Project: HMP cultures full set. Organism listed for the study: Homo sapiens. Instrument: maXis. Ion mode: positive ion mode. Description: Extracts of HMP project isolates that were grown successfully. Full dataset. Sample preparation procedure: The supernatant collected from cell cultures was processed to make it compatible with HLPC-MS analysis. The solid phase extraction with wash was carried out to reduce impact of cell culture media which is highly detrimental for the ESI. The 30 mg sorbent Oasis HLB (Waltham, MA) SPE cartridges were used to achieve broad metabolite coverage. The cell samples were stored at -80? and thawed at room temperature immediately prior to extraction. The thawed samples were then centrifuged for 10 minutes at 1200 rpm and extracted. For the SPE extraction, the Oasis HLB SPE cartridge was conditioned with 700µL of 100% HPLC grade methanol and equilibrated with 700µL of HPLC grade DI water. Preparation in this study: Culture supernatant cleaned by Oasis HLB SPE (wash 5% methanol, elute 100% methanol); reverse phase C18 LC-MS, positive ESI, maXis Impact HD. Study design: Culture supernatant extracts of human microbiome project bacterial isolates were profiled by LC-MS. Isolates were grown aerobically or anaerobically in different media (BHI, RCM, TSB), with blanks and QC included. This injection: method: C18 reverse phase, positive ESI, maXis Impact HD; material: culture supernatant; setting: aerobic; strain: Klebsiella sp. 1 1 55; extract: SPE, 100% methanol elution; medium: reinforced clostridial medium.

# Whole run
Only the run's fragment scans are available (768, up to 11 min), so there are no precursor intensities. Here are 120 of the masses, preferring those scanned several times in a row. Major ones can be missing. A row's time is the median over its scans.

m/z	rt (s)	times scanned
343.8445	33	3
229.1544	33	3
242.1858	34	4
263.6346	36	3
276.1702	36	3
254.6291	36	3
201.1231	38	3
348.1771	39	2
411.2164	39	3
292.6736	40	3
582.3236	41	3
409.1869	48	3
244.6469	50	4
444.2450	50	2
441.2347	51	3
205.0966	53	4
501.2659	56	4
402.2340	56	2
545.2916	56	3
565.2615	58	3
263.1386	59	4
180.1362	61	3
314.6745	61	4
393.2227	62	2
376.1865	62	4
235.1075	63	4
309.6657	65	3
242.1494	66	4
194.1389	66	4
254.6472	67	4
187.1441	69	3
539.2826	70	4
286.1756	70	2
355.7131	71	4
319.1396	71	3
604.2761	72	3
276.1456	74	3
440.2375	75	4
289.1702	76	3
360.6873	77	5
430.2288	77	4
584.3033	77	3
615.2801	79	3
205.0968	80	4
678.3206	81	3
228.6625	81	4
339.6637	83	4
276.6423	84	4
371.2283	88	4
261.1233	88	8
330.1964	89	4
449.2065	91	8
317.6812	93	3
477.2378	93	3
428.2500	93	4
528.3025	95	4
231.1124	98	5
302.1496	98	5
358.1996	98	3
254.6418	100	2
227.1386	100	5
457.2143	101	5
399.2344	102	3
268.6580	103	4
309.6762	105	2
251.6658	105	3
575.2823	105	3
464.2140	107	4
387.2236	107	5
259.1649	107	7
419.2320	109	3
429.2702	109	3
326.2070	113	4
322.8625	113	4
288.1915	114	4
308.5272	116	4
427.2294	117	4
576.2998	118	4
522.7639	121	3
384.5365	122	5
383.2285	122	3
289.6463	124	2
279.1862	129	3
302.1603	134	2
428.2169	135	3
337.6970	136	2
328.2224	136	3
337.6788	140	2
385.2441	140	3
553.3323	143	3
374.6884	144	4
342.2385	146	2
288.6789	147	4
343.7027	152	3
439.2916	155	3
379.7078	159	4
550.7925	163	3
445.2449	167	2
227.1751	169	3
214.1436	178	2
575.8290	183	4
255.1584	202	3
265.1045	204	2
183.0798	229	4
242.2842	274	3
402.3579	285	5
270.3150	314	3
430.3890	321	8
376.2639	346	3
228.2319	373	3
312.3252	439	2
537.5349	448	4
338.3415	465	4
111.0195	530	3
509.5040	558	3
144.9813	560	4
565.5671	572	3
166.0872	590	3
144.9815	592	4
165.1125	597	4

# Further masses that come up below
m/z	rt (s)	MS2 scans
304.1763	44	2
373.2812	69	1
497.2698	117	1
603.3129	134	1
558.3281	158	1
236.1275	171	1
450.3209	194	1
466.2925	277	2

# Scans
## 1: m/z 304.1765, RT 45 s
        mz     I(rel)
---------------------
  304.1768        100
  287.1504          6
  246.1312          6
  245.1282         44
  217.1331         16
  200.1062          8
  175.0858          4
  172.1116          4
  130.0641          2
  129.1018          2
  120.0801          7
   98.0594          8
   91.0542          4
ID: Likely N=C(N)NCCCC1NC(=O)C(Cc2ccccc2)NC1=O or a close isomer (C15H21N5O2, [M+H]+). Confidence 0.75.
Fragment ions:
  304.1768 = precursor
  287.1504 = C15H19N4O2+ loss of NH3
  245.1282 = C14H17N2O2+ loss of CH5N3
  217.1331 = C13H17N2O+ loss of C2H5N3O
  200.1062 = C13H14NO+
  175.0858 = C10H11N2O+
  172.1116 = C12H14N+
  130.0641 = C9H8N+
  98.0594 = C5H8NO+
  91.0542 = C7H7+

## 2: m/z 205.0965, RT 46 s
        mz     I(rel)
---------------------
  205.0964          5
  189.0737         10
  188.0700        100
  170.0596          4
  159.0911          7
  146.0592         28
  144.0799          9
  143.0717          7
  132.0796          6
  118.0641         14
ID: Neutral formula C11H12N2O2 ([M+H]+); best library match Tryptophan, SMILES NC(Cc1c[nH]c2ccccc12)C(=O)O. Alternative with the same formula: O=C(O)CNCc1c[nH]c2ccccc12.
Fragment ions:
  205.0964 = precursor
  188.0700 = C11H10NO2+ loss of NH3
  170.0596 = C11H8NO+ loss of H2O + NH3
  159.0911 = C10H11N2+ loss of CH2O2
  146.0592 = C9H8NO+ loss of C2H5NO
  144.0799 = C10H10N+ loss of CH3NO2
  132.0796 = C9H10N+ loss of C2H3NO2
  118.0641 = C8H8N+ loss of C3H5NO2

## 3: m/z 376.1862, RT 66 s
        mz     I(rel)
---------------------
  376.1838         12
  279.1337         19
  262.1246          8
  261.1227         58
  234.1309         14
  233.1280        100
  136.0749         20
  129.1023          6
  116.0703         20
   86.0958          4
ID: Likely Pro-Tyr-Pro, O=C(NC(Cc1ccc(O)cc1)C(=O)N1CCCC1C(=O)O)C1CCCN1 or a close isomer (C19H25N3O5, [M+H]+). Confidence 0.73.
Fragment ions:
  376.1838 = precursor
  279.1337 = C14H19N2O4+ loss of C5H7NO
  261.1227 = C14H17N2O3+
  233.1280 = C13H17N2O2+
  136.0749 = C8H10NO+
  116.0703 = C5H10NO2+
  86.0958 = C5H12N+

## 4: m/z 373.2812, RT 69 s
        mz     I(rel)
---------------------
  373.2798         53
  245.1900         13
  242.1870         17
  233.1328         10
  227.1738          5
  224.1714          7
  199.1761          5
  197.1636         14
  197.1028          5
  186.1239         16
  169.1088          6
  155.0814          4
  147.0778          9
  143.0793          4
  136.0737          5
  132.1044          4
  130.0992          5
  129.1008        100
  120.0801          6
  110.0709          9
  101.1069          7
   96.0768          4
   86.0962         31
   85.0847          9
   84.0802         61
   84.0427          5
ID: Tentatively Lys-Ile-Leu, CCC(C)C(NC(=O)C(N)CCCCN)C(=O)NC(CC(C)C)C(=O)O or a related isomer (C18H36N4O4, [M+H]+). Confidence 0.51.
Fragment ions:
  373.2798 = precursor
  227.1738 = C12H23N2O2+
  197.1636 = C11H21N2O+
  197.1028 = C8H13N4O2+
  186.1239 = C8H16N3O2+
  169.1088 = C7H13N4O+
  155.0814 = C7H11N2O2+
  110.0709 = C5H8N3+
  101.1069 = C5H13N2+
  86.0962 = C5H12N+
  84.0802 = C5H10N+

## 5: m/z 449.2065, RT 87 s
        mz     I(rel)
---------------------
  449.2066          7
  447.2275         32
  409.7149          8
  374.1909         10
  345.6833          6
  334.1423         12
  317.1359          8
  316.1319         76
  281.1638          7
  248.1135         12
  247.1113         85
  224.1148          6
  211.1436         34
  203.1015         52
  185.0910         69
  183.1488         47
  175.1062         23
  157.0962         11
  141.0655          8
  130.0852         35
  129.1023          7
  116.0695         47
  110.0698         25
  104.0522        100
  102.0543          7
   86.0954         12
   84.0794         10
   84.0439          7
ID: Ion C18H33N4O7S+, likely [M+H]+ of C18H32N4O7S; structure open. Confidence 0.98. Likely class: Carboxylic acids and derivatives.
Fragment ions:
  449.2066 = precursor
  374.1909 = C16H28N3O7+ loss of C2H5NS
  334.1423 = C13H24N3O5S+
  316.1319 = C13H22N3O4S+
  281.1638 = C10H25N4O3S+
  247.1113 = C10H19N2O3S+
  211.1436 = C11H19N2O2+
  203.1015 = C8H15N2O4+
  185.0910 = C8H13N2O3+
  183.1488 = C10H19N2O+
  175.1062 = C7H15N2O3+
  157.0962 = C7H13N2O2+
  141.0655 = C6H9N2O2+
  130.0852 = C6H12NO2+
  116.0695 = C5H10NO2+
  110.0698 = C5H8N3+
  104.0522 = C4H10NS+
  102.0543 = C4H8NO2+
  86.0954 = C5H12N+
  84.0794 = C5H10N+
  84.0439 = C4H6NO+
Possible structures for C18H32N4O7S [M+H]+ (probability):
  CSCCC(NC(=O)C(NC(=O)C(N)C(C)O)C(C)O)C(=O)N1CCCC1C(=O)O 0.47
  something else 0.53

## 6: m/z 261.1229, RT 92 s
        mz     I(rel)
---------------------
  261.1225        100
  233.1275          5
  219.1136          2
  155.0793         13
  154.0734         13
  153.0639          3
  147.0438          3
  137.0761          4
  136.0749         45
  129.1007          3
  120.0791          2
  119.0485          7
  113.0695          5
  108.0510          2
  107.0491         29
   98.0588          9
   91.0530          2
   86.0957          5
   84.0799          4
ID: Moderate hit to cyclo(tyrosyl-prolyl), O=C1C(Cc2ccc(O)cc2)N=C(O)C2CCCN12; C14H16N2O3 as [M+H]+. The formula is firmer than the structure.
Fragment ions:
  261.1225 = precursor
  233.1275 = C13H17N2O2+ loss of CO
  154.0734 = C7H10N2O2+•
  147.0438 = C9H7O2+
  136.0749 = C8H10NO+
  119.0485 = C8H7O+
  113.0695 = C5H9N2O+
  107.0491 = C7H7O+
  98.0588 = C5H8NO+
  91.0530 = C7H7+

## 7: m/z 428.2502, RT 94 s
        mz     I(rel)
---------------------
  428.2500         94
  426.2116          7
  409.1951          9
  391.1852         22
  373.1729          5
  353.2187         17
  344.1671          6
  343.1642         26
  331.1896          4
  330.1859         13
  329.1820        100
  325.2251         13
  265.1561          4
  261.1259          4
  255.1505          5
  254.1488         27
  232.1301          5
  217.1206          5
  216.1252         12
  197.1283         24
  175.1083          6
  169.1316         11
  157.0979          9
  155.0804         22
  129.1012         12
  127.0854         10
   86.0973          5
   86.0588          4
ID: Likely CC(C)C(N)C(=O)N1CCCC1C(=O)NCC(=O)NC(C(=O)NCC(=O)O)C(C)C or a close isomer (C19H33N5O6, [M+H]+). Confidence 0.72.
Fragment ions:
  428.2500 = precursor
  353.2187 = C17H29N4O4+ loss of C2H5NO2
  329.1820 = C14H25N4O5+ loss of C5H9NO
  254.1488 = C12H20N3O3+
  197.1283 = C10H17N2O2+
  175.1083 = C7H15N2O3+
  157.0979 = C7H13N2O2+
  155.0804 = C7H11N2O2+
  127.0854 = C6H11N2O+
  86.0973 = C5H12N+
  86.0588 = C4H8NO+

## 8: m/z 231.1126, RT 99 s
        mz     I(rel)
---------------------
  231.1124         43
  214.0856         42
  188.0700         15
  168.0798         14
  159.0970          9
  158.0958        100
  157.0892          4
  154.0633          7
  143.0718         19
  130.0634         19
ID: Level 2: Tetrahydroharman-3-carboxylic acid | C13H14N2O2 | [M+H]+ | CC1NC(C(=O)O)Cc2c1[nH]c1ccccc21.
Fragment ions:
  231.1124 = precursor
  214.0856 = C13H12NO2+ loss of NH3
  188.0700 = C11H10NO2+ loss of C2H5N
  168.0798 = C12H10N+ loss of CH5NO2
  158.0958 = C11H12N+ loss of C2H3NO2
  143.0718 = C10H9N+•

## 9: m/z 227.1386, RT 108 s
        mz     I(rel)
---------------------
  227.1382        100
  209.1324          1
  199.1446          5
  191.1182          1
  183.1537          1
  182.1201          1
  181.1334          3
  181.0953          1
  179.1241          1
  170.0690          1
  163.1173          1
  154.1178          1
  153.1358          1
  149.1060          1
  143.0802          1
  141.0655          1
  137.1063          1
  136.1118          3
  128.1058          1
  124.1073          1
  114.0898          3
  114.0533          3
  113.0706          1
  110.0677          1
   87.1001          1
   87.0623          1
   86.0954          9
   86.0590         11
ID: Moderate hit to cyclo(L-Leu-L-4-Hyp), CC(C)CC1NC(=O)C2CC(O)CN2C1=O; C11H18N2O3 as [M+H]+. The formula is firmer than the structure.
Fragment ions:
  227.1382 = precursor
  199.1446 = C10H19N2O2+ loss of CO
  181.1334 = C10H17N2O+ loss of CH2O2
  143.0802 = C6H11N2O2+ loss of C5H8O
  136.1118 = C9H14N+ loss of C2H5NO3
  114.0898 = C6H12NO+
  86.0954 = C5H12N+
  86.0590 = C4H8NO+

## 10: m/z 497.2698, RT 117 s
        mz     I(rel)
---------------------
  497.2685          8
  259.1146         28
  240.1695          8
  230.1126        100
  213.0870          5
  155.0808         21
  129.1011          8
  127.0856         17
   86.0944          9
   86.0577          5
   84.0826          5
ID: Tentatively CCC(C)C(NC(=O)C1CCCN1C(=O)CN)C(=O)N1CCCC1C(=O)NC(CC(N)=O)C(=O)O or a related isomer (C22H36N6O7, [M+H]+). Confidence 0.50. Likely class: Polypeptides.
Fragment ions:
  497.2685 = precursor
  259.1146 = C8H15N6O4+
  240.1695 = C12H22N3O2+
  230.1126 = C9H16N3O4+
  155.0808 = C7H11N2O2+
  127.0856 = C6H11N2O+
Possible structures for C22H36N6O7 [M+H]+ (probability):
  CCC(C)C(NC(=O)C1CCCN1C(=O)CN)C(=O)N1CCCC1C(=O)NC(CC(N)=O)C(=O)O 0.23
  CCC(C)C(NC(=O)CNC(=O)C1CCCN1)C(=O)N1CCCC1C(=O)NC(CC(N)=O)C(=O)O (in silico) 0.04
  CC(C)CC(NC(=O)C1CCCN1C(=O)CN)C(=O)N1CCCC1C(=O)NC(CC(N)=O)C(=O)O (in silico) 0.03
  something else 0.70

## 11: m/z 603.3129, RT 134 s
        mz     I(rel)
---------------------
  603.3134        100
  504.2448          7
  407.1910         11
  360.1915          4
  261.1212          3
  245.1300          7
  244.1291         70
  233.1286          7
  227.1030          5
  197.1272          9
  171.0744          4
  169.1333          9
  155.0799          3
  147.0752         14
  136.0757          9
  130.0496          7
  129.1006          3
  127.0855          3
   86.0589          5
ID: Likely CC(C)C(N)C(=O)N1CCCC1C(=O)NC(Cc1ccc(O)cc1)C(=O)N1CCCC1C(=O)NC(CCC(N)=O)C(=O)O or a close isomer (C29H42N6O8, [M+H]+). Confidence 0.76.
Fragment ions:
  603.3134 = precursor
  504.2448 = C24H34N5O7+ loss of C5H9NO
  407.1910 = C19H27N4O6+
  360.1915 = C19H26N3O4+
  244.1291 = C10H18N3O4+
  233.1286 = C13H17N2O2+
  197.1272 = C10H17N2O2+
  169.1333 = C9H17N2O+
  147.0752 = C5H11N2O3+
  136.0757 = C8H10NO+
  130.0496 = C5H8NO3+
  127.0855 = C6H11N2O+
  86.0589 = C4H8NO+

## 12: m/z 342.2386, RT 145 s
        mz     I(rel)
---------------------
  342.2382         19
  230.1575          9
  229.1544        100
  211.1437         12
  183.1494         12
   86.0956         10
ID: [M+H]+ of C17H31N3O4: diprotin A, CCC(C)C(N)C(=O)N1CCCC1C(=O)NC(C(=O)O)C(C)CC, or an isomer much like it. Confidence 0.99.
Fragment ions:
  342.2382 = precursor
  229.1544 = C11H21N2O3+
  211.1437 = C11H19N2O2+
  183.1494 = C10H19N2O+
  86.0956 = C5H12N+
Possible structures for C17H31N3O4 [M+H]+ (probability):
  diprotin A, CCC(C)C(N)C(=O)N1CCCC1C(=O)NC(C(=O)O)C(C)CC 0.20
  Leu-Pro-Ile, CCC(C)C(NC(=O)C1CCCN1C(=O)C(N)CC(C)C)C(=O)O 0.07
  Ile-Pro-Leu, CCC(C)C(N)C(=O)N1CCCC1C(=O)NC(CC(C)C)C(=O)O 0.06
  Leu-Pro-Leu, CC(C)CC(N)C(=O)N1CCCC1C(=O)NC(CC(C)C)C(=O)O 0.05
  something else 0.62

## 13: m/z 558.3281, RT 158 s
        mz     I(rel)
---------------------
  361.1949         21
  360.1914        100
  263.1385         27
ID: Likely CC(C)C(N)C(=O)NC(C(=O)N1CCCC1C(=O)N1CCCC1C(=O)NC(Cc1ccccc1)C(=O)O)C(C)C or a close isomer (C29H43N5O6, [M+H]+). Confidence 0.78. Likely class: Polypeptides.
Fragment ions:
  360.1914 = C19H26N3O4+
  263.1385 = C14H19N2O3+

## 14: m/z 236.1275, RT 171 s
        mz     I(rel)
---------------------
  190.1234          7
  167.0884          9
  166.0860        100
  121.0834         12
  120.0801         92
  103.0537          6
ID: [M+H]+ of Phe-C4:0 (C13H17NO3); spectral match. c1cccc(CC(NC(=O)CCC)C(=O)O)c1 A positional isomer or stereoisomer could give the same spectrum.
Fragment ions:
  190.1234 = C12H16NO+ loss of CH2O2
  166.0860 = C9H12NO2+ (*NC(Cc1ccccc1)C(=O)O)
  103.0537 = C8H7+

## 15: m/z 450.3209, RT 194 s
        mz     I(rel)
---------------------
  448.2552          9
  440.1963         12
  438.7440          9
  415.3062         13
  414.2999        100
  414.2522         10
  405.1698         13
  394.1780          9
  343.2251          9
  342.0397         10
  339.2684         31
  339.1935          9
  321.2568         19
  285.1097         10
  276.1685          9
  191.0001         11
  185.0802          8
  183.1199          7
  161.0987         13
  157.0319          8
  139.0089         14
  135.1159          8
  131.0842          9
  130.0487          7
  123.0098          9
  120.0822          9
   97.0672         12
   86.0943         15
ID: [M+H]+ of C26H43NO5; best candidate, uncertain: glycodeoxycholic acid, CC(CCC(=O)NCC(=O)O)C1CCC2C3CCC4CC(O)CCC4(C)C3CC(O)C12C. Confidence 0.58.
Fragment ions:
  414.2999 = C26H40NO3+ loss of 2 H2O
  339.2684 = C24H35O+
  321.2568 = C24H33+
  185.0802 = C9H13O4+
  135.1159 = C10H15+
  131.0842 = C10H11+
  130.0487 = C5H8NO3+
Possible structures for C26H43NO5 [M+H]+ (probability):
  glycodeoxycholic acid, CC(CCC(=O)NCC(=O)O)C1CCC2C3CCC4CC(O)CCC4(C)C3CC(O)C12C 0.58
  Glycohyodeoxycholic acid, CC(CCC(=O)NCC(=O)O)C1CCC2C3CC(O)C4CC(O)CCC4(C)C3CCC12C 0.07
  something else 0.35

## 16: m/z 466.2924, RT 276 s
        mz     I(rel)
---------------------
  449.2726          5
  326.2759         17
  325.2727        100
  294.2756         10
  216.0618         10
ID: [M+H]+ of LPE 17:1, C22H44NO7P (rule-based lipid annotation).
Fragment ions:
  325.2727 = C20H37O3+
  216.0618 = C5H15NO6P+

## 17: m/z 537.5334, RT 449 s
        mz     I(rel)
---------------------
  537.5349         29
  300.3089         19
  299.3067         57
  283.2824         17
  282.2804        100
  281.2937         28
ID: Tentatively N-[2-(hexadecanoylamino)ethyl]hexadecanamide, CCCCCCCCCCCCCCCC(=O)NCCNC(=O)CCCCCCCCCCCCCCC or a related isomer (C34H68N2O2, [M+H]+). Confidence 0.68.
Fragment ions:
  537.5349 = precursor
  299.3067 = C18H39N2O+
  282.2804 = C18H36NO+
  281.2937 = C18H37N2+

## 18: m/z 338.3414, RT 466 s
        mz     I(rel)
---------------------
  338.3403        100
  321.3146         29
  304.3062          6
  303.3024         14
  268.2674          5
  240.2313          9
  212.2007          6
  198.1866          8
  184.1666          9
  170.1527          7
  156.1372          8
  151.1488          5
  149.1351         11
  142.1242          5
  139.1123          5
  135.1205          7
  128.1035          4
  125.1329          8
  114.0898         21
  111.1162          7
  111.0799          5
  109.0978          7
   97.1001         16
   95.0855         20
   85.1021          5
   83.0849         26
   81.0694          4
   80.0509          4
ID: Tentatively the lipid FA 22:1 amide (C22H43NO, [M+H]+). Confidence 0.54.
Fragment ions:
  338.3403 = precursor
  321.3146 = C22H41O+ loss of NH3
  303.3024 = C22H39+ loss of H2O + NH3
  240.2313 = C15H30NO+ loss of C7H14
  212.2007 = C13H26NO+
  170.1527 = C10H20NO+
  156.1372 = C9H18NO+
  151.1488 = C11H19+
  139.1123 = C9H15O+
  125.1329 = C9H17+
  114.0898 = C6H12NO+
  111.1162 = C8H15+
  111.0799 = C7H11O+
  97.1001 = C7H13+
  95.0855 = C7H11+
  85.1021 = C6H13+
  83.0849 = C6H11+
  81.0694 = C6H9+

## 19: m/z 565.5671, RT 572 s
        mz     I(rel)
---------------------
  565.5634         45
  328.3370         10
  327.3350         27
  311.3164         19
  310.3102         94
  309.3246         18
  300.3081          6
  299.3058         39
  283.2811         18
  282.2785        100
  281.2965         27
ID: Likely N-[2-(hexadecanoylamino)ethyl]octadecanamide, CCCCCCCCCCCCCCCCCC(=O)NCCNC(=O)CCCCCCCCCCCCCCC or a close isomer (C36H72N2O2, [M+H]+). Confidence 0.73.
Fragment ions:
  565.5634 = precursor
  327.3350 = C20H43N2O+
  310.3102 = C20H40NO+
  309.3246 = C20H41N2+
  299.3058 = C18H39N2O+
  282.2785 = C18H36NO+
  281.2965 = C18H37N2+

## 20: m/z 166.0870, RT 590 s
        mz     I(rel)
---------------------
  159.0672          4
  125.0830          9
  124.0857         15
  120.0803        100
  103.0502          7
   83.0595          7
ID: [M+H]+ of C9H11NO2, probably Phenylalanine, NC(Cc1ccccc1)C(=O)O. Confidence 0.88.
Possible structures for C9H11NO2 [M+H]+ (probability):
  Phenylalanine, NC(Cc1ccccc1)C(=O)O 0.88
  something else 0.12

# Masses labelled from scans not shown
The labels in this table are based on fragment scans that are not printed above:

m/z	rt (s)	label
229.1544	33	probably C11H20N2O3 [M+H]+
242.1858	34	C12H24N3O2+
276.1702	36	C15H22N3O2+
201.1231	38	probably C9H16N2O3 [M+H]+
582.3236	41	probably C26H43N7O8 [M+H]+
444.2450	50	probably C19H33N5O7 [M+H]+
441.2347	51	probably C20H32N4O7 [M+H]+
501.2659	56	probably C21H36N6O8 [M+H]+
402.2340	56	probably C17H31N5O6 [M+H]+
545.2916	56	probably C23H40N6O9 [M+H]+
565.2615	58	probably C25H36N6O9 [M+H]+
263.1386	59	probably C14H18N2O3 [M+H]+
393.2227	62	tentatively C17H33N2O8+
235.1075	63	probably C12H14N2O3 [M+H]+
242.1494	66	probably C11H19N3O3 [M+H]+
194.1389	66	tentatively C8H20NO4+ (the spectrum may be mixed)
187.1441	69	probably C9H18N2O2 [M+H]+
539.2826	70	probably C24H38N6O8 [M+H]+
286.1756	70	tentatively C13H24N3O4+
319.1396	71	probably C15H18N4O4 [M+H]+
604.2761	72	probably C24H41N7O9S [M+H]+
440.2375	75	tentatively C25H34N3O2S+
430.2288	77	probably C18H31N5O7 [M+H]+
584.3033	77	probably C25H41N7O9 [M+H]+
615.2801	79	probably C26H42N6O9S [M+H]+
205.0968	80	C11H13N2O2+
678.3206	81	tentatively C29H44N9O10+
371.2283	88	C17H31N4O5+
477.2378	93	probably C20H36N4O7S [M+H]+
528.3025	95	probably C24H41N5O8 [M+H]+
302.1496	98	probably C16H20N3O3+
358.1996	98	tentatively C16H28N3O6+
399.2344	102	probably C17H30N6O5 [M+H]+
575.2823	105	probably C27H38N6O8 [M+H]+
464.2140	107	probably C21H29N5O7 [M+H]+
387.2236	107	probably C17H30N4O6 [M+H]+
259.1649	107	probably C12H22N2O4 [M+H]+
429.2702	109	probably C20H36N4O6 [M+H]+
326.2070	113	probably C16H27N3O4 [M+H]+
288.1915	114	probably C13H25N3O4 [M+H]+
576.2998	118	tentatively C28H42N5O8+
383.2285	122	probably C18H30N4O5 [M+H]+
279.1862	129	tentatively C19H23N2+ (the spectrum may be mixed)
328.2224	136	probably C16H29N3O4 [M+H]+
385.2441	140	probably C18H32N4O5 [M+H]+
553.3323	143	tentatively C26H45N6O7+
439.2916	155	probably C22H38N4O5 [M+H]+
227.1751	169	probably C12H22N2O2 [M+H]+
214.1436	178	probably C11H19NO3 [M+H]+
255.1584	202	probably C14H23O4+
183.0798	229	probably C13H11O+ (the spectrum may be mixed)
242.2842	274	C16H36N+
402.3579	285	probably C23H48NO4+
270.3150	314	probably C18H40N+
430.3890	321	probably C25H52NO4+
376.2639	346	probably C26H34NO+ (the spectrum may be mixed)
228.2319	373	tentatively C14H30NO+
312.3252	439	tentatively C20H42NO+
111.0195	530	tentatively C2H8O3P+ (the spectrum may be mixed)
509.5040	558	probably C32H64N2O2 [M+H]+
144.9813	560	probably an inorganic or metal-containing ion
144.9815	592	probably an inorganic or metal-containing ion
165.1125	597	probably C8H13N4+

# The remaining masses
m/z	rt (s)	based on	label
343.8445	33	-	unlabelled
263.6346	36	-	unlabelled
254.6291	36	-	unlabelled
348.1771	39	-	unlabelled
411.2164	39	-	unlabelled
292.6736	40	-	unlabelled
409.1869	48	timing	probably [2M+H]+ of the molecule that gives 205.0966 (putatively Tryptophan or an isomer)
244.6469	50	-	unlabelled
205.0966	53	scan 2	putatively Tryptophan or an isomer, C11H12N2O2 [M+H]+
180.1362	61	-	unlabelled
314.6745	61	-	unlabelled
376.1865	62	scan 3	likely Pro-Tyr-Pro or an isomer, C19H25N3O5 [M+H]+
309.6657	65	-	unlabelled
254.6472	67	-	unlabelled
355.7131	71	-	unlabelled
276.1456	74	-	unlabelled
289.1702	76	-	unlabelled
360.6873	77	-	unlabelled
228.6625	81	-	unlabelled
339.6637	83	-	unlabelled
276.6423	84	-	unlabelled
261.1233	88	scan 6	tentatively cyclo(tyrosyl-prolyl) or an isomer, C14H16N2O3 [M+H]+
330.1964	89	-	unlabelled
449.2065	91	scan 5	probably C18H32N4O7S [M+H]+
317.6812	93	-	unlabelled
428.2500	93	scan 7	likely CC(C)C(N)C(=O)N1CCCC1C(=O)NCC(=O)NC(C(=O)NCC(=O)O)C(C)C or an isomer, C19H33N5O6 [M+H]+
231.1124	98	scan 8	putatively Tetrahydroharman-3-carboxylic acid, C13H14N2O2 [M+H]+
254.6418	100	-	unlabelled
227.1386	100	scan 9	tentatively cyclo(L-Leu-L-4-Hyp) or an isomer, C11H18N2O3 [M+H]+
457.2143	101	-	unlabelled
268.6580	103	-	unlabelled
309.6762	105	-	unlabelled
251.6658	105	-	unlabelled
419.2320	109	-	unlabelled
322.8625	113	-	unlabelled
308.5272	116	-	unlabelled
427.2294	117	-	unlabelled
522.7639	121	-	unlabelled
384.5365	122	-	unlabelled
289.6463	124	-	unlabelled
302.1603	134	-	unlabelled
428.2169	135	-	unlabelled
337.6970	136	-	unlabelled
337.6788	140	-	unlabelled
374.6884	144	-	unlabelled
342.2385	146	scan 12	diprotin A or an isomer, C17H31N3O4 [M+H]+
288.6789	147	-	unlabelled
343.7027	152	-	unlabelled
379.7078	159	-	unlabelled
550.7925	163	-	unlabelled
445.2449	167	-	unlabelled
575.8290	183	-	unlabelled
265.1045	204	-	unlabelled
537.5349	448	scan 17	tentatively N-[2-(hexadecanoylamino)ethyl]hexadecanamide or an isomer, C34H68N2O2 [M+H]+, usually a lab contaminant
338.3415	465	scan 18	tentatively FA 22:1 amide, C22H43NO [M+H]+, usually a lab contaminant
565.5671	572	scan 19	likely N-[2-(hexadecanoylamino)ethyl]octadecanamide or an isomer, C36H72N2O2 [M+H]+, usually a lab contaminant
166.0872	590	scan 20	likely Phenylalanine, C9H11NO2 [M+H]+
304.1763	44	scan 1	likely N=C(N)NCCCC1NC(=O)C(Cc2ccccc2)NC1=O or an isomer, C15H21N5O2 [M+H]+
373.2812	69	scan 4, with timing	tentatively Lys-Ile-Leu or an isomer, C18H36N4O4 [M+H]+, though it may just be [2M+H]+ of the molecule that gives 187.1441 (C9H18N2O2)
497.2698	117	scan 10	tentatively CCC(C)C(NC(=O)C1CCCN1C(=O)CN)C(=O)N1CCCC1C(=O)NC(CC(N)=O)C(=O)O or an isomer, C22H36N6O7 [M+H]+
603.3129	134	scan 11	likely CC(C)C(N)C(=O)N1CCCC1C(=O)NC(Cc1ccc(O)cc1)C(=O)N1CCCC1C(=O)NC(CCC(N)=O)C(=O)O or an isomer, C29H42N6O8 [M+H]+
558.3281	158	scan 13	likely CC(C)C(N)C(=O)NC(C(=O)N1CCCC1C(=O)N1CCCC1C(=O)NC(Cc1ccccc1)C(=O)O)C(C)C or an isomer, C29H43N5O6 [M+H]+
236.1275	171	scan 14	putatively Phe-C4:0, C13H17NO3 [M+H]+
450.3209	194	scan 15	tentatively glycodeoxycholic acid, C26H43NO5 [M+H]+
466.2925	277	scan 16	LPE 17:1, C22H44NO7P [M+H]+

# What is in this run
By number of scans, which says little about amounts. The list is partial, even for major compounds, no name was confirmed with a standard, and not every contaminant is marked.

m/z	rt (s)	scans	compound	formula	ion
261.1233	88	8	tentatively cyclo(tyrosyl-prolyl) or an isomer	C14H16N2O3	[M+H]+
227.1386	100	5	tentatively cyclo(L-Leu-L-4-Hyp) or an isomer	C11H18N2O3	[M+H]+
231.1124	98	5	putatively Tetrahydroharman-3-carboxylic acid	C13H14N2O2	[M+H]+
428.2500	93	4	likely CC(C)C(N)C(=O)N1CCCC1C(=O)NCC(=O)NC(C(=O)NCC(=O)O)C(C)C or an isomer	C19H33N5O6	[M+H]+
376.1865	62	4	likely Pro-Tyr-Pro or an isomer	C19H25N3O5	[M+H]+
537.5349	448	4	tentatively N-[2-(hexadecanoylamino)ethyl]hexadecanamide or an isomer, usually a lab contaminant	C34H68N2O2	[M+H]+
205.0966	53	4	putatively Tryptophan or an isomer	C11H12N2O2	[M+H]+
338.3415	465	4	tentatively FA 22:1 amide, usually a lab contaminant	C22H43NO	[M+H]+
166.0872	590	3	likely Phenylalanine	C9H11NO2	[M+H]+
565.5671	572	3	likely N-[2-(hexadecanoylamino)ethyl]octadecanamide or an isomer, usually a lab contaminant	C36H72N2O2	[M+H]+
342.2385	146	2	diprotin A or an isomer	C17H31N3O4	[M+H]+
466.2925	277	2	LPE 17:1	C22H44NO7P	[M+H]+
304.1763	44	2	likely N=C(N)NCCCC1NC(=O)C(Cc2ccccc2)NC1=O or an isomer	C15H21N5O2	[M+H]+
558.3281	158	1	likely CC(C)C(N)C(=O)NC(C(=O)N1CCCC1C(=O)N1CCCC1C(=O)NC(Cc1ccccc1)C(=O)O)C(C)C or an isomer	C29H43N5O6	[M+H]+
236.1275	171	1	putatively Phe-C4:0	C13H17NO3	[M+H]+
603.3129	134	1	likely CC(C)C(N)C(=O)N1CCCC1C(=O)NC(Cc1ccc(O)cc1)C(=O)N1CCCC1C(=O)NC(CCC(N)=O)C(=O)O or an isomer	C29H42N6O8	[M+H]+
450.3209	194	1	tentatively glycodeoxycholic acid	C26H43NO5	[M+H]+
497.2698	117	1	tentatively CCC(C)C(NC(=O)C1CCCN1C(=O)CN)C(=O)N1CCCC1C(=O)NC(CC(N)=O)C(=O)O or an isomer	C22H36N6O7	[M+H]+